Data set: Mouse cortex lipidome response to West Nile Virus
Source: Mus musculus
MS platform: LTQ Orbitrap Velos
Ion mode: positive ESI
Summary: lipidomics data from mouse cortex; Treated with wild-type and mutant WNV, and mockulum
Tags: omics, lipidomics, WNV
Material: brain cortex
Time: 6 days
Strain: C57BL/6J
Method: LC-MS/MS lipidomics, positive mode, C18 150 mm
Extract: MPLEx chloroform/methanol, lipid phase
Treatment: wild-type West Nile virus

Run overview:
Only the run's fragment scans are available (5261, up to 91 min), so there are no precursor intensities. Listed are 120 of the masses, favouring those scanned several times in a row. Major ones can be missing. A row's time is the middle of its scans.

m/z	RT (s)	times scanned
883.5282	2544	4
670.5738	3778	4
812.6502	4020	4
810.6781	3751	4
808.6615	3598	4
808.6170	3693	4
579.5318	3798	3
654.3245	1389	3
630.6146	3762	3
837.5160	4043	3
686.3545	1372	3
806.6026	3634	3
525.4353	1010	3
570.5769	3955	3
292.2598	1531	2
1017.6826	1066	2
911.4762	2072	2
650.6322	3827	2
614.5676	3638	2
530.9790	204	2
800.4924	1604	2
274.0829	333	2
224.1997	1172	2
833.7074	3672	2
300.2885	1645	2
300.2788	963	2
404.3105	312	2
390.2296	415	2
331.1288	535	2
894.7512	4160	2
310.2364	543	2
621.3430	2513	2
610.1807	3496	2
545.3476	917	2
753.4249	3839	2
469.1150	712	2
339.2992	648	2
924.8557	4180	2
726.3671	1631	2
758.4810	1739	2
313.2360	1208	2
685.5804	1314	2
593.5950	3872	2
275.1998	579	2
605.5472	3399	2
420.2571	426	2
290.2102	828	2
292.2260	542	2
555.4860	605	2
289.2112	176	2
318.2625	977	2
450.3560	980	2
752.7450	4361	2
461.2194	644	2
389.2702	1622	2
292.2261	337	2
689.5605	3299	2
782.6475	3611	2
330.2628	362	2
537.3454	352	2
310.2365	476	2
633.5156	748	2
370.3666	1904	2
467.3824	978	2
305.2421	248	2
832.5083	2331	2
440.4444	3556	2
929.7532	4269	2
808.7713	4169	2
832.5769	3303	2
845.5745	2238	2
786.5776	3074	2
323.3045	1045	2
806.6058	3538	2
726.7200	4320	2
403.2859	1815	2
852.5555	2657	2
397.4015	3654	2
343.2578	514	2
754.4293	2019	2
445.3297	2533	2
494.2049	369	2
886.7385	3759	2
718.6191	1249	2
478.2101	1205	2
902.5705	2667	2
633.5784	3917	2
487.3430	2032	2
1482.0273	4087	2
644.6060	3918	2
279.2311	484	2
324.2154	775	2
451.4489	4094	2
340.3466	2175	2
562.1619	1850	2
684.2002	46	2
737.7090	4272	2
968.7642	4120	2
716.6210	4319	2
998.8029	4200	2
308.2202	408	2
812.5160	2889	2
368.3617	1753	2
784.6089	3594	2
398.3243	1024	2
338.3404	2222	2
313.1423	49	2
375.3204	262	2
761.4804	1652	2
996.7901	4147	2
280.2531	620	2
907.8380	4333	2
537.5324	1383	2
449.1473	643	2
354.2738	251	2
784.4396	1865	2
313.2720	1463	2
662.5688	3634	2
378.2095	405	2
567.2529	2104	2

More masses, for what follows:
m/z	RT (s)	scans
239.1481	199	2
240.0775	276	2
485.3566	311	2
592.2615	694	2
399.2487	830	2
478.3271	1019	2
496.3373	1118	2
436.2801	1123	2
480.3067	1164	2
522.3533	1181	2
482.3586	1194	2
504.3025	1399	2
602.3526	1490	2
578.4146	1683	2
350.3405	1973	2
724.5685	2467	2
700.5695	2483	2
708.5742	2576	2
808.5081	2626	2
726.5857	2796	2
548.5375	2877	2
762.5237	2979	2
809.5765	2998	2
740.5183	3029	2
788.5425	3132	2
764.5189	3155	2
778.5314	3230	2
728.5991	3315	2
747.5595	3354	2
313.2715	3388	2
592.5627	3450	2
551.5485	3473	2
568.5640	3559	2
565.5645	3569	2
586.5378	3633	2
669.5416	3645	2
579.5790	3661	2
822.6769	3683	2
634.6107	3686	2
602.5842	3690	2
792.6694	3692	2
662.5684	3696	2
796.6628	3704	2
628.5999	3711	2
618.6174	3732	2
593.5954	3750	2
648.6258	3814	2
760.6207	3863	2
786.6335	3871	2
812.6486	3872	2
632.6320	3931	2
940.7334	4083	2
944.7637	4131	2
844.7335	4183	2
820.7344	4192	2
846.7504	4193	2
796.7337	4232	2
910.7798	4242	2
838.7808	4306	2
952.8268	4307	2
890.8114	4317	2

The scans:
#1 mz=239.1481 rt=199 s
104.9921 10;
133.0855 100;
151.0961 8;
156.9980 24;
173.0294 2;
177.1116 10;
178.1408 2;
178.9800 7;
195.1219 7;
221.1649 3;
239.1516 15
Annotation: Likely pentaethylene glycol, OCCOCCOCCOCCOCCO (C10H22O6, [M+H]+). (p = 0.84). Class: Organooxygen compounds.
Peaks: 195.1219 = C8H19O5+ (loss of C2H4O) | 177.1116 = C8H17O4+ from *CCOCCOCCOCCO | 151.0961 = C6H15O4+ from *OCCOCCOCCO | 133.0855 = C6H13O3+ from *CCOCCOCCO
Possible structures for C10H22O6 [M+H]+ (probability): pentaethylene glycol, OCCOCCOCCOCCOCCO, p=84% | not listed, p=16%

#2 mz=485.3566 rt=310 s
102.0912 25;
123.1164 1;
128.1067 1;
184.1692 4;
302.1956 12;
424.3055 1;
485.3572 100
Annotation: Likely CC1(C)CC(OC(=O)CCC(=O)OC2CC(C)(C)N(CCO)C(C)(C)C2)CC(C)(C)N1CCO (C26H48N2O6, [M+H]+). (p = 0.72). Class: Piperidines.
Peaks: 485.3572 = precursor | 302.1956 = C15H28NO5+ from *OC(=O)CCC(=O)OC1CC(C)(C)N(CCO)C(C)(C)C1 | 184.1692 = C11H22NO+ from *C1CC(C)(C)N(CCO)C(C)(C)C1 | 123.1164 = C9H15+ | 102.0912 = C5H12NO+
Possible structures for C26H48N2O6 [M+H]+ (probability): CC1(C)CC(OC(=O)CCC(=O)OC2CC(C)(C)N(CCO)C(C)(C)C2)CC(C)(C)N1CCO, p=72% | CCON1C(C)(C)CC(OC(=O)CCC(=O)OC2CC(C)(C)N(OCC)C(C)(C)C2)CC1(C)C, p=4% | not listed, p=24%

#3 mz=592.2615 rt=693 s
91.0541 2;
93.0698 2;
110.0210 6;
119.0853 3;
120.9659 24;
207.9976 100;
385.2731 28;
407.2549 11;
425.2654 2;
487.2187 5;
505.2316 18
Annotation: Likely the lipid LPS 22:6 (C28H44NO9P, [M+Na]+). (p = 0.79).
Peaks: 385.2731 = C25H37O3+ | 207.9976 = C3H8NNaO6P+ | 110.0210 = C3H5NNaO2+

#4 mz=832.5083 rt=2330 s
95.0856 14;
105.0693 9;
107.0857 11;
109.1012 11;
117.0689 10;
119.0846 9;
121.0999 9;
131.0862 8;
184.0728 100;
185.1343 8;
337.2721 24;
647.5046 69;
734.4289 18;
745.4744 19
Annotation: phosphatidylserine; PS 40:8; C46H74NO10P; [M+H]+.
Peaks: 734.4289 = C44H63O7P+• | 647.5046 = C43H67O4+ | 337.2721 = C21H37O3+ | 131.0862 = C10H11+ | 119.0846 = C9H11+ | 117.0689 = C9H9+ | 109.1012 = C8H13+ | 107.0857 = C8H11+ | 105.0693 = C8H9+ | 95.0856 = C7H11+

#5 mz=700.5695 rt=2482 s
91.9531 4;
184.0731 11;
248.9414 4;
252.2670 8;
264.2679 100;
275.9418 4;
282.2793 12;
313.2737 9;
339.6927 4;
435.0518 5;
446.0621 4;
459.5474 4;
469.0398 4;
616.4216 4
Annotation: The fragments point to hexosylceramide: HexCer 18:1;O2/16:0, C40H77NO8, [M+H]+.
Peaks: 313.2737 = C19H37O3+ | 282.2793 = C18H36NO+ | 264.2679 = C18H34N+ | 252.2670 = C17H34N+

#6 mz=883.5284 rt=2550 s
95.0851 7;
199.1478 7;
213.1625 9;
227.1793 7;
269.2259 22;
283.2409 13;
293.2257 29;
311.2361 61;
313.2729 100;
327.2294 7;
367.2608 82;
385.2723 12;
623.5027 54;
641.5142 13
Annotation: Lipid PI 38:6 (C47H79O13P, [M+H]+); chains and positions are not fixed. (p = 0.95).
Peaks: 641.5142 = C41H69O5+ | 327.2294 = C15H36O5P+ | 313.2729 = C19H37O3+ | 311.2361 = C22H31O+ | 293.2257 = C22H29+ | 283.2409 = C21H31+ | 269.2259 = C20H29+ | 227.1793 = C17H23+ | 213.1625 = C16H21+ | 199.1478 = C15H19+ | 95.0851 = C7H11+

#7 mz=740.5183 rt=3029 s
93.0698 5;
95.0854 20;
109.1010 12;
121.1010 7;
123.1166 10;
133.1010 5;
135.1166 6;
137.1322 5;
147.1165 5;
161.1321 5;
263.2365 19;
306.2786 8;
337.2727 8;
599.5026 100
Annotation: PE 36:4, C41H74NO8P, [M+H]+; phosphatidylethanolamine by its class-specific fragments.
Peaks: 599.5026 = C39H67O4+ | 337.2727 = C21H37O3+ | 306.2786 = C20H36NO+ | 263.2365 = C18H31O+ | 161.1321 = C12H17+ | 147.1165 = C11H15+ | 137.1322 = C10H17+ | 135.1166 = C10H15+ | 133.1010 = C10H13+ | 123.1166 = C9H15+ | 121.1010 = C9H13+ | 109.1010 = C8H13+ | 95.0854 = C7H11+ | 93.0698 = C7H9+

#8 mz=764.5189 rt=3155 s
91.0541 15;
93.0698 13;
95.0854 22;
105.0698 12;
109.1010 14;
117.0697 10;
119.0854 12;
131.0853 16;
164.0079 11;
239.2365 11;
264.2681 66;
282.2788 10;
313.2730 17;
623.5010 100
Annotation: phosphatidylethanolamine; PE 38:6; C43H74NO8P; [M+H]+.
Peaks: 313.2730 = C19H37O3+ | 282.2788 = C18H36NO+ | 264.2681 = C18H34N+ | 239.2365 = C16H31O+ | 131.0853 = C10H11+ | 119.0854 = C9H11+ | 117.0697 = C9H9+ | 109.1010 = C8H13+ | 105.0698 = C8H9+ | 95.0854 = C7H11+ | 93.0698 = C7H9+ | 91.0541 = C7H7+

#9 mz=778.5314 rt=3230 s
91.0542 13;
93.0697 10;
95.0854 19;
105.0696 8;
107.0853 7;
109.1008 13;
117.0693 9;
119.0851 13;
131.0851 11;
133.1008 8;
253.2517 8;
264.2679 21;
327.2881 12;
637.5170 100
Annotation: PE 39:6, C44H76NO8P, [M+H]+; phosphatidylethanolamine by its class-specific fragments.
Peaks: 637.5170 = C42H69O4+ | 327.2881 = C20H39O3+ | 264.2679 = C18H34N+ | 253.2517 = C17H33O+ | 133.1008 = C10H13+ | 131.0851 = C10H11+ | 119.0851 = C9H11+ | 117.0693 = C9H9+ | 109.1008 = C8H13+ | 107.0853 = C8H11+ | 105.0696 = C8H9+ | 95.0854 = C7H11+ | 93.0697 = C7H9+ | 91.0542 = C7H7+

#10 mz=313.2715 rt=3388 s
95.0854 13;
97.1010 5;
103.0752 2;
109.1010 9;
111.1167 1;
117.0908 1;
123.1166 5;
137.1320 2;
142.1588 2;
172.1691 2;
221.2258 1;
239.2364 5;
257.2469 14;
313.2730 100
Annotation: Likely the lipid MG 16:0 (C19H38O4, [M+H-H2O]+). (p = 0.74).
Peaks: 313.2730 = precursor | 257.2469 = C16H33O2+ (loss of C3H4O) | 239.2364 = C16H31O+ (loss of C3H6O2) | 221.2258 = C16H29+ (loss of C3H8O3) | 137.1320 = C10H17+ | 123.1166 = C9H15+ | 117.0908 = C6H13O2+ | 111.1167 = C8H15+ | 109.1010 = C8H13+ | 103.0752 = C5H11O2+ | 97.1010 = C7H13+ | 95.0854 = C7H11+

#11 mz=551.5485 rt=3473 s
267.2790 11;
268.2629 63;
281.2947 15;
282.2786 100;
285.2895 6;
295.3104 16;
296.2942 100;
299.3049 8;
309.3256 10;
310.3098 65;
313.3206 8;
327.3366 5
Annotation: Tentatively N-[2-(hexadecanoylamino)ethyl]heptadecanamide, CCCCCCCCCCCCCCCCC(=O)NCCNC(=O)CCCCCCCCCCCCCCC or a related isomer (C35H70N2O2, [M+H]+). (p = 0.57). Class: Fatty Acyls.
Peaks: 327.3366 = C20H43N2O+ | 313.3206 = C19H41N2O+ | 310.3098 = C20H40NO+ | 309.3256 = C20H41N2+ | 299.3049 = C18H39N2O+ | 296.2942 = C19H38NO+ | 295.3104 = C19H39N2+ | 285.2895 = C17H37N2O+ | 282.2786 = C18H36NO+ | 281.2947 = C18H37N2+ | 268.2629 = C17H34NO+ | 267.2790 = C17H35N2+

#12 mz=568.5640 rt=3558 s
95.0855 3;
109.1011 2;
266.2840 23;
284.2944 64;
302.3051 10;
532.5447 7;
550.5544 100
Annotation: C36H73NO3, seen as [M+H]+: Cer 36:0;O2. Class: ceramide.
Peaks: 550.5544 = C36H72NO2+ (loss of H2O) | 532.5447 = C36H70NO+ (loss of 2 H2O) | 302.3051 = C18H40NO2+ | 284.2944 = C18H38NO+ | 266.2840 = C18H36N+ | 109.1011 = C8H13+ | 95.0855 = C7H11+

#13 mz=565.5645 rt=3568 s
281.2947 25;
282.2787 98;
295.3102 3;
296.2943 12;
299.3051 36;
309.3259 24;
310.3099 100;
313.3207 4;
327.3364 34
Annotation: Likely N-[2-(hexadecanoylamino)ethyl]octadecanamide, CCCCCCCCCCCCCCCCCC(=O)NCCNC(=O)CCCCCCCCCCCCCCC or a close isomer (C36H72N2O2, [M+H]+). (p = 0.73). Class: Fatty Acyls.
Peaks: 327.3364 = C20H43N2O+ | 310.3099 = C20H40NO+ | 309.3259 = C20H41N2+ | 299.3051 = C18H39N2O+ | 296.2943 = C19H38NO+ | 282.2787 = C18H36NO+ | 281.2947 = C18H37N2+

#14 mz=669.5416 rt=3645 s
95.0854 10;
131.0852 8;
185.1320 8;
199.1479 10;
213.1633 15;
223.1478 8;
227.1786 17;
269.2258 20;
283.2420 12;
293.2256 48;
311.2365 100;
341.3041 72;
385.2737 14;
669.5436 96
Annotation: [M+H]+ of DG 18:0_22:6, C43H72O5; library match, given at the level the spectrum supports. Chain lengths come from the fragments; sn-positions and double-bond positions are open. Belongs to diacylglycerol.
Peaks: 669.5436 = precursor | 385.2737 = C25H37O3+ | 341.3041 = C21H41O3+ | 311.2365 = C22H31O+ | 293.2256 = C22H29+ | 283.2420 = C21H31+ | 269.2258 = C20H29+ | 227.1786 = C17H23+ | 223.1478 = C17H19+ | 213.1633 = C16H21+ | 199.1479 = C15H19+ | 185.1320 = C14H17+ | 131.0852 = C10H11+ | 95.0854 = C7H11+

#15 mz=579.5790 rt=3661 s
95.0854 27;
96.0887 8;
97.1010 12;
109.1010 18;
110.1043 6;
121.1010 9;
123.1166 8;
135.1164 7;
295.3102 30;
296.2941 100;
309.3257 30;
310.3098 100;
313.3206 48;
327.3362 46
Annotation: Tentatively N-[2-(heptadecanoylamino)ethyl]octadecanamide, CCCCCCCCCCCCCCCCCC(=O)NCCNC(=O)CCCCCCCCCCCCCCCC or a related isomer (C37H74N2O2, [M+H]+). (p = 0.60).
Peaks: 327.3362 = C20H43N2O+ | 313.3206 = C19H41N2O+ | 310.3098 = C20H40NO+ | 309.3257 = C20H41N2+ | 296.2941 = C19H38NO+ | 295.3102 = C19H39N2+ | 135.1164 = C10H15+ | 123.1166 = C9H15+ | 121.1010 = C9H13+ | 109.1010 = C8H13+ | 97.1010 = C7H13+ | 95.0854 = C7H11+

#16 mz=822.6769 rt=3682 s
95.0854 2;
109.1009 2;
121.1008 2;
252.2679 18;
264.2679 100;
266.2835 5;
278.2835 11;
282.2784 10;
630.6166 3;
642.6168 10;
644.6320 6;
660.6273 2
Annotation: HexCer 18:1;O2/25:2, C49H91NO8, [M+H]+; hexosylceramide by its class-specific fragments.
Peaks: 644.6320 = C43H82NO2+ | 642.6168 = C43H80NO2+ | 282.2784 = C18H36NO+ | 278.2835 = C19H36N+ | 266.2835 = C18H36N+ | 264.2679 = C18H34N+ | 252.2679 = C17H34N+

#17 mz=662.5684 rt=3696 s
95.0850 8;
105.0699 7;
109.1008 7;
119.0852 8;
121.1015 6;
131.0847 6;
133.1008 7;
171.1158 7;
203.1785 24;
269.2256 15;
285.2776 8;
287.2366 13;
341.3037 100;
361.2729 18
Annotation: C41H72O5, seen as [M+NH4]+: DG 18:0_20:4. Compound class: diacylglycerol.
Peaks: 361.2729 = C23H37O3+ | 341.3037 = C21H41O3+ | 287.2366 = C20H31O+ | 285.2776 = C18H37O2+ | 269.2256 = C20H29+ | 203.1785 = C15H23+ | 171.1158 = C13H15+ | 133.1008 = C10H13+ | 131.0847 = C10H11+ | 121.1015 = C9H13+ | 119.0852 = C9H11+ | 109.1008 = C8H13+ | 105.0699 = C8H9+ | 95.0850 = C7H11+

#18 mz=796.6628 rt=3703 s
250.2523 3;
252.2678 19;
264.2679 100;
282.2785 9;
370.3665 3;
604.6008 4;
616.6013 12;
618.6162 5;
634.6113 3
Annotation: [M+H]+ of HexCer 18:1;O2/23:1, C47H89NO8 (rule-based lipid annotation).
Peaks: 618.6162 = C41H80NO2+ | 616.6013 = C41H78NO2+ | 282.2785 = C18H36NO+ | 264.2679 = C18H34N+ | 252.2678 = C17H34N+

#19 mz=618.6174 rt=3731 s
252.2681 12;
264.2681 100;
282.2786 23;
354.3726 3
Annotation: The fragments point to ceramide: Cer 18:1;O2/23:0, C41H81NO3, [M+H-H2O]+.
Peaks: 282.2786 = C18H36NO+ | 264.2681 = C18H34N+ | 252.2681 = C17H34N+

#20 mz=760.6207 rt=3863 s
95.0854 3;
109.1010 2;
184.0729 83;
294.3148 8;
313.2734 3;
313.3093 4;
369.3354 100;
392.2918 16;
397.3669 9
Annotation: Level 3: PC O-35:1 | C43H86NO7P | [M+H]+.
Peaks: 397.3669 = C25H49O3+ | 392.2918 = C20H43NO4P+ | 369.3354 = C23H45O3+ | 313.3093 = C20H41O2+ | 294.3148 = C20H40N+ | 184.0729 = C5H15NO4P+

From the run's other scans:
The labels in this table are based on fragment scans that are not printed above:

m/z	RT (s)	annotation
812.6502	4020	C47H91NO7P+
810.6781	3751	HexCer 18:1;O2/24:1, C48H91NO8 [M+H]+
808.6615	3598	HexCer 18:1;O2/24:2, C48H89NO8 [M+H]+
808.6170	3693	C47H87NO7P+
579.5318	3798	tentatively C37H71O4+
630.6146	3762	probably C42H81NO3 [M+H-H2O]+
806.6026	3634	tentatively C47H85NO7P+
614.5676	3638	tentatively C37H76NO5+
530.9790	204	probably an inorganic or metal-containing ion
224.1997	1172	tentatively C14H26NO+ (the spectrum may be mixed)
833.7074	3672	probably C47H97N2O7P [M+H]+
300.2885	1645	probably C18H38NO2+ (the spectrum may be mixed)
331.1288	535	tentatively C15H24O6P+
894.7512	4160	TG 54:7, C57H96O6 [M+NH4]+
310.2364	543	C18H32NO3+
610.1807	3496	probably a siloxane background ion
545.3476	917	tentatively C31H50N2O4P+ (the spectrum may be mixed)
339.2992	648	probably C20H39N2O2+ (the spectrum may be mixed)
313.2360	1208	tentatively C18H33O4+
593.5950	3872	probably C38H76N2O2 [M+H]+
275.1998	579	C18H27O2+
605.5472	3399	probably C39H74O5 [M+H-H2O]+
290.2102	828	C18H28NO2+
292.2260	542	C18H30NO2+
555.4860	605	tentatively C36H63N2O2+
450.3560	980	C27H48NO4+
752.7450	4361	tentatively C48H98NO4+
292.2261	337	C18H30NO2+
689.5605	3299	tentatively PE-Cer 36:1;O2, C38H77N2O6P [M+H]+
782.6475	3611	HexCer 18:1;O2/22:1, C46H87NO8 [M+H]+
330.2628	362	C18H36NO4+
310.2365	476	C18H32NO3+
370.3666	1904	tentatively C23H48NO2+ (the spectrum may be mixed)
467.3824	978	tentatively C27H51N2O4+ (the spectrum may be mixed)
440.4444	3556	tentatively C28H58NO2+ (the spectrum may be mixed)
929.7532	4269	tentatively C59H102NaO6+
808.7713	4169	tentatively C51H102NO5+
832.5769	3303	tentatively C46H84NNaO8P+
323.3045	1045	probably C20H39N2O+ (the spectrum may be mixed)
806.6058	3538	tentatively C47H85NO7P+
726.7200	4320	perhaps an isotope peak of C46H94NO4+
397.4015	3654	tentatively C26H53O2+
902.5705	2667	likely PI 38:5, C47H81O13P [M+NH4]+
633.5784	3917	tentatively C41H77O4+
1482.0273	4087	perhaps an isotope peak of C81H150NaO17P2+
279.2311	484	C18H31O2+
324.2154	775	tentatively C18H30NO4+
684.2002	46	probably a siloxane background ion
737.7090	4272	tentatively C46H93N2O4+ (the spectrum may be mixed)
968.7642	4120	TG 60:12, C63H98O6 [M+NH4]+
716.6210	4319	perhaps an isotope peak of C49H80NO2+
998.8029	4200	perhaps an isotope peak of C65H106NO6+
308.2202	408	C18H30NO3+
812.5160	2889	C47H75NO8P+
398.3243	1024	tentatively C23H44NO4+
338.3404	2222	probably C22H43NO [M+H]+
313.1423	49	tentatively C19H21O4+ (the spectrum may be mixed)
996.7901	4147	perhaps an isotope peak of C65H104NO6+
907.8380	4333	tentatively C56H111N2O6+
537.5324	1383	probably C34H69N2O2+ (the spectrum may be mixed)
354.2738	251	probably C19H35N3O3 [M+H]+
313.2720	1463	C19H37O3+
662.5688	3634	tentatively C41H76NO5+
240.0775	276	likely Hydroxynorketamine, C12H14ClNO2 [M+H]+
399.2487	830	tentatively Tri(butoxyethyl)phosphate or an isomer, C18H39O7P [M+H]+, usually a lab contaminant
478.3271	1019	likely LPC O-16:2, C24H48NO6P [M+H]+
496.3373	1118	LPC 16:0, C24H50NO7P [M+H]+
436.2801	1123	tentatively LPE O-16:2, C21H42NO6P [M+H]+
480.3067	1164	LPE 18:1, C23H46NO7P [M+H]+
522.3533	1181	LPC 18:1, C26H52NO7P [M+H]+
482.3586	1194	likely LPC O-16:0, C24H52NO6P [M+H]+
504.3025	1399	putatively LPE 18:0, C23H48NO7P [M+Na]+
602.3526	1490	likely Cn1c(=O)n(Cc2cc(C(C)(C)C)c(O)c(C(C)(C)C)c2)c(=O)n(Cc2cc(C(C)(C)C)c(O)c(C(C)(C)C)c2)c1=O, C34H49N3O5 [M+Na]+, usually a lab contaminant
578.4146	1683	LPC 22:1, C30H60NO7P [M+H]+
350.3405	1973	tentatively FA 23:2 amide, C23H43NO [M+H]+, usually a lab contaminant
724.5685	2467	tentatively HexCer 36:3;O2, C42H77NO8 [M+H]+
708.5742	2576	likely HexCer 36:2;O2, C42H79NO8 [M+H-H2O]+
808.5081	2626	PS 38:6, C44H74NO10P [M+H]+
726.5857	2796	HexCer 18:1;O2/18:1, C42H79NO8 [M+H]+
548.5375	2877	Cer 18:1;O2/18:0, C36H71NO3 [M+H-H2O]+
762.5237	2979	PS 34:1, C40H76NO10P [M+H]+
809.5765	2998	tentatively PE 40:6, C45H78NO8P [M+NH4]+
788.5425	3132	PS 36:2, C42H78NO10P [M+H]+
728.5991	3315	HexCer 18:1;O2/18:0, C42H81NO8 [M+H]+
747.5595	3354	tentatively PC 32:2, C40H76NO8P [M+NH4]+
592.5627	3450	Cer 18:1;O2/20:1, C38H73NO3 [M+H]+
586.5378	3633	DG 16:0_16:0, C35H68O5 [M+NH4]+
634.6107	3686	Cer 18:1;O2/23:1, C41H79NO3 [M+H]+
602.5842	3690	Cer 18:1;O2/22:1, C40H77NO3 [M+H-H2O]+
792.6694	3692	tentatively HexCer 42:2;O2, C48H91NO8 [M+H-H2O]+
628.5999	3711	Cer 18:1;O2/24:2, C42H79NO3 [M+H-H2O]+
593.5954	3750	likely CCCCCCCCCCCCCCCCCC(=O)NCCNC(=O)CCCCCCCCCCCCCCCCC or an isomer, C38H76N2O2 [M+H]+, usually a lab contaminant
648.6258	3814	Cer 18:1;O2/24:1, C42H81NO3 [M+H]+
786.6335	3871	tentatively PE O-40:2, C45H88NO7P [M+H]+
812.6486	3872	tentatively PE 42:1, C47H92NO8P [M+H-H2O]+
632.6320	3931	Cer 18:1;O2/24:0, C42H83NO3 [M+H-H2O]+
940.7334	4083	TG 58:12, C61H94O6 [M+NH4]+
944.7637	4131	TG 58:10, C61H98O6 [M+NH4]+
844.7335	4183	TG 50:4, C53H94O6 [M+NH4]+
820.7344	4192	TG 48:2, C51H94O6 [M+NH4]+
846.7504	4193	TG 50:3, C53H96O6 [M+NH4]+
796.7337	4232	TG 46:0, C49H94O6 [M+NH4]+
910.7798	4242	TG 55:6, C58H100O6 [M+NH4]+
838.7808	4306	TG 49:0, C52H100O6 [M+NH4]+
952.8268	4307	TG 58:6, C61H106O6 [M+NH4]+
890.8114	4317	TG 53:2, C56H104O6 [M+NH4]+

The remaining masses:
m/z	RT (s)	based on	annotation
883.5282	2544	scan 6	PI 38:6, C47H79O13P [M+H]+
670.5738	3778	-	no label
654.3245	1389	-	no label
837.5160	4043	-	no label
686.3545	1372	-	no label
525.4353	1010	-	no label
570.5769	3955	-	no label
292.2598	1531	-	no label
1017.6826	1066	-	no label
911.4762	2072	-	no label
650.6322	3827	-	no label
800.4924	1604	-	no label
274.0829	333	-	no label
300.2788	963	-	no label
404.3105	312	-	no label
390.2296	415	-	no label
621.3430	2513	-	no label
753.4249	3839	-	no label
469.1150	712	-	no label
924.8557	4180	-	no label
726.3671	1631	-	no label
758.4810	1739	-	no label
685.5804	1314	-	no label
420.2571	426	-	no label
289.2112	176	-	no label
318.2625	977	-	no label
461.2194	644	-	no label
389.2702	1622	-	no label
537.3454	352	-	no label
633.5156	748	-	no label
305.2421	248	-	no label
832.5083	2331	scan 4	PS 40:8, C46H74NO10P [M+H]+
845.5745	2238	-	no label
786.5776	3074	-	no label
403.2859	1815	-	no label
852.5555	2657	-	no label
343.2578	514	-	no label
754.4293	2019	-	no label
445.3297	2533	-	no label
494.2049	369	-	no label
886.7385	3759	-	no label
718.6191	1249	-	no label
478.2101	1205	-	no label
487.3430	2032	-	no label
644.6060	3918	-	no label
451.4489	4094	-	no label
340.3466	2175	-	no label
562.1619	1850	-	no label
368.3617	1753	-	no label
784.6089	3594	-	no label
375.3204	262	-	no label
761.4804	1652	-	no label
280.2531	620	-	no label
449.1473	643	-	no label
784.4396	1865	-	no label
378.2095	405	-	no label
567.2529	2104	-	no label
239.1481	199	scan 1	likely pentaethylene glycol, C10H22O6 [M+H]+, usually a lab contaminant
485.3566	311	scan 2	likely CC1(C)CC(OC(=O)CCC(=O)OC2CC(C)(C)N(CCO)C(C)(C)C2)CC(C)(C)N1CCO, C26H48N2O6 [M+H]+, usually a lab contaminant
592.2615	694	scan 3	likely LPS 22:6, C28H44NO9P [M+Na]+
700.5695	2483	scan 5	HexCer 18:1;O2/16:0, C40H77NO8 [M+H]+
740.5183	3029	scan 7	PE 36:4, C41H74NO8P [M+H]+
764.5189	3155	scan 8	PE 38:6, C43H74NO8P [M+H]+
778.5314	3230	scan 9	PE 39:6, C44H76NO8P [M+H]+
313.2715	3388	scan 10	likely MG 16:0, C19H38O4 [M+H-H2O]+
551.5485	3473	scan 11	tentatively N-[2-(hexadecanoylamino)ethyl]heptadecanamide or an isomer, C35H70N2O2 [M+H]+, usually a lab contaminant
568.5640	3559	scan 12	putatively Cer 36:0;O2, C36H73NO3 [M+H]+
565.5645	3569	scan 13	likely N-[2-(hexadecanoylamino)ethyl]octadecanamide or an isomer, C36H72N2O2 [M+H]+, usually a lab contaminant
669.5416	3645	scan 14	putatively DG 18:0_22:6, C43H72O5 [M+H]+
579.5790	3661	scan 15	tentatively N-[2-(heptadecanoylamino)ethyl]octadecanamide or an isomer, C37H74N2O2 [M+H]+, usually a lab contaminant
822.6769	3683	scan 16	HexCer 18:1;O2/25:2, C49H91NO8 [M+H]+
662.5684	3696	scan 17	putatively DG 18:0_20:4, C41H72O5 [M+NH4]+
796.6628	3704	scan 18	HexCer 18:1;O2/23:1, C47H89NO8 [M+H]+
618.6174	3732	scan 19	Cer 18:1;O2/23:0, C41H81NO3 [M+H-H2O]+
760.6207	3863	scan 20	PC O-35:1, C43H86NO7P [M+H]+

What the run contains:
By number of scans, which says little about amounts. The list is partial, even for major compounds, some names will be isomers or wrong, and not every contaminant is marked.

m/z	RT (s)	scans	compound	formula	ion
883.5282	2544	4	PI 38:6	C47H79O13P	[M+H]+
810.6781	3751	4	HexCer 18:1;O2/24:1	C48H91NO8	[M+H]+
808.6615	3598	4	HexCer 18:1;O2/24:2	C48H89NO8	[M+H]+
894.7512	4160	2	TG 54:7	C57H96O6	[M+NH4]+
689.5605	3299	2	tentatively PE-Cer 36:1;O2	C38H77N2O6P	[M+H]+
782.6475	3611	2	HexCer 18:1;O2/22:1	C46H87NO8	[M+H]+
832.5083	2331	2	PS 40:8	C46H74NO10P	[M+H]+
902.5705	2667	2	likely PI 38:5	C47H81O13P	[M+NH4]+
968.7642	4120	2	TG 60:12	C63H98O6	[M+NH4]+
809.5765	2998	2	tentatively PE 40:6	C45H78NO8P	[M+NH4]+
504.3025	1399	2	putatively LPE 18:0	C23H48NO7P	[M+Na]+
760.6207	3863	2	PC O-35:1	C43H86NO7P	[M+H]+
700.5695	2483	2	HexCer 18:1;O2/16:0	C40H77NO8	[M+H]+
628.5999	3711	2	Cer 18:1;O2/24:2	C42H79NO3	[M+H-H2O]+
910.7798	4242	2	TG 55:6	C58H100O6	[M+NH4]+
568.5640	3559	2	putatively Cer 36:0;O2	C36H73NO3	[M+H]+
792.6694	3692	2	tentatively HexCer 42:2;O2	C48H91NO8	[M+H-H2O]+
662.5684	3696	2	putatively DG 18:0_20:4	C41H72O5	[M+NH4]+
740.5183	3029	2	PE 36:4	C41H74NO8P	[M+H]+
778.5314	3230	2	PE 39:6	C44H76NO8P	[M+H]+
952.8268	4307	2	TG 58:6	C61H106O6	[M+NH4]+
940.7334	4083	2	TG 58:12	C61H94O6	[M+NH4]+
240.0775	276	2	likely Hydroxynorketamine	C12H14ClNO2	[M+H]+
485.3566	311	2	likely CC1(C)CC(OC(=O)CCC(=O)OC2CC(C)(C)N(CCO)C(C)(C)C2)CC(C)(C)N1CCO, usually a lab contaminant	C26H48N2O6	[M+H]+
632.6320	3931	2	Cer 18:1;O2/24:0	C42H83NO3	[M+H-H2O]+
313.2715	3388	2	likely MG 16:0	C19H38O4	[M+H-H2O]+
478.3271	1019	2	likely LPC O-16:2	C24H48NO6P	[M+H]+
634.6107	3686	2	Cer 18:1;O2/23:1	C41H79NO3	[M+H]+
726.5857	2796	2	HexCer 18:1;O2/18:1	C42H79NO8	[M+H]+
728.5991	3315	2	HexCer 18:1;O2/18:0	C42H81NO8	[M+H]+
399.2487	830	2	tentatively Tri(butoxyethyl)phosphate or an isomer, usually a lab contaminant	C18H39O7P	[M+H]+
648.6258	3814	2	Cer 18:1;O2/24:1	C42H81NO3	[M+H]+
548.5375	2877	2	Cer 18:1;O2/18:0	C36H71NO3	[M+H-H2O]+
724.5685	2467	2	tentatively HexCer 36:3;O2	C42H77NO8	[M+H]+
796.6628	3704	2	HexCer 18:1;O2/23:1	C47H89NO8	[M+H]+
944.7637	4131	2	TG 58:10	C61H98O6	[M+NH4]+
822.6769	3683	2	HexCer 18:1;O2/25:2	C49H91NO8	[M+H]+
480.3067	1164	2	LPE 18:1	C23H46NO7P	[M+H]+
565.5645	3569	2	likely N-[2-(hexadecanoylamino)ethyl]octadecanamide or an isomer, usually a lab contaminant	C36H72N2O2	[M+H]+
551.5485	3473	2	tentatively N-[2-(hexadecanoylamino)ethyl]heptadecanamide or an isomer, usually a lab contaminant	C35H70N2O2	[M+H]+
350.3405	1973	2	tentatively FA 23:2 amide, usually a lab contaminant	C23H43NO	[M+H]+
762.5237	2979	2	PS 34:1	C40H76NO10P	[M+H]+
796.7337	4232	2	TG 46:0	C49H94O6	[M+NH4]+
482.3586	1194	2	likely LPC O-16:0	C24H52NO6P	[M+H]+
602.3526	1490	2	likely Cn1c(=O)n(Cc2cc(C(C)(C)C)c(O)c(C(C)(C)C)c2)c(=O)n(Cc2cc(C(C)(C)C)c(O)c(C(C)(C)C)c2)c1=O, usually a lab contaminant	C34H49N3O5	[M+Na]+
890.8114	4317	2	TG 53:2	C56H104O6	[M+NH4]+
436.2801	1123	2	tentatively LPE O-16:2	C21H42NO6P	[M+H]+
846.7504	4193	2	TG 50:3	C53H96O6	[M+NH4]+
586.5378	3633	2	DG 16:0_16:0	C35H68O5	[M+NH4]+
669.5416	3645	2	putatively DG 18:0_22:6	C43H72O5	[M+H]+
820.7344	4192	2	TG 48:2	C51H94O6	[M+NH4]+
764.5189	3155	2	PE 38:6	C43H74NO8P	[M+H]+
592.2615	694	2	likely LPS 22:6	C28H44NO9P	[M+Na]+
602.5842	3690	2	Cer 18:1;O2/22:1	C40H77NO3	[M+H-H2O]+
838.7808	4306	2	TG 49:0	C52H100O6	[M+NH4]+
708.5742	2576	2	likely HexCer 36:2;O2	C42H79NO8	[M+H-H2O]+
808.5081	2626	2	PS 38:6	C44H74NO10P	[M+H]+
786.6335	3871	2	tentatively PE O-40:2	C45H88NO7P	[M+H]+
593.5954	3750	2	likely CCCCCCCCCCCCCCCCCC(=O)NCCNC(=O)CCCCCCCCCCCCCCCCC or an isomer, usually a lab contaminant	C38H76N2O2	[M+H]+
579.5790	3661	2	tentatively N-[2-(heptadecanoylamino)ethyl]octadecanamide or an isomer, usually a lab contaminant	C37H74N2O2	[M+H]+
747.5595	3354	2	tentatively PC 32:2	C40H76NO8P	[M+NH4]+
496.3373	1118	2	LPC 16:0	C24H50NO7P	[M+H]+
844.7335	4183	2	TG 50:4	C53H94O6	[M+NH4]+
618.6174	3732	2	Cer 18:1;O2/23:0	C41H81NO3	[M+H-H2O]+
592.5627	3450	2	Cer 18:1;O2/20:1	C38H73NO3	[M+H]+
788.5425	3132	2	PS 36:2	C42H78NO10P	[M+H]+
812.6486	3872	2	tentatively PE 42:1	C47H92NO8P	[M+H-H2O]+
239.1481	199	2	likely pentaethylene glycol, usually a lab contaminant	C10H22O6	[M+H]+
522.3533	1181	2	LPC 18:1	C26H52NO7P	[M+H]+
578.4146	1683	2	LPC 22:1	C30H60NO7P	[M+H]+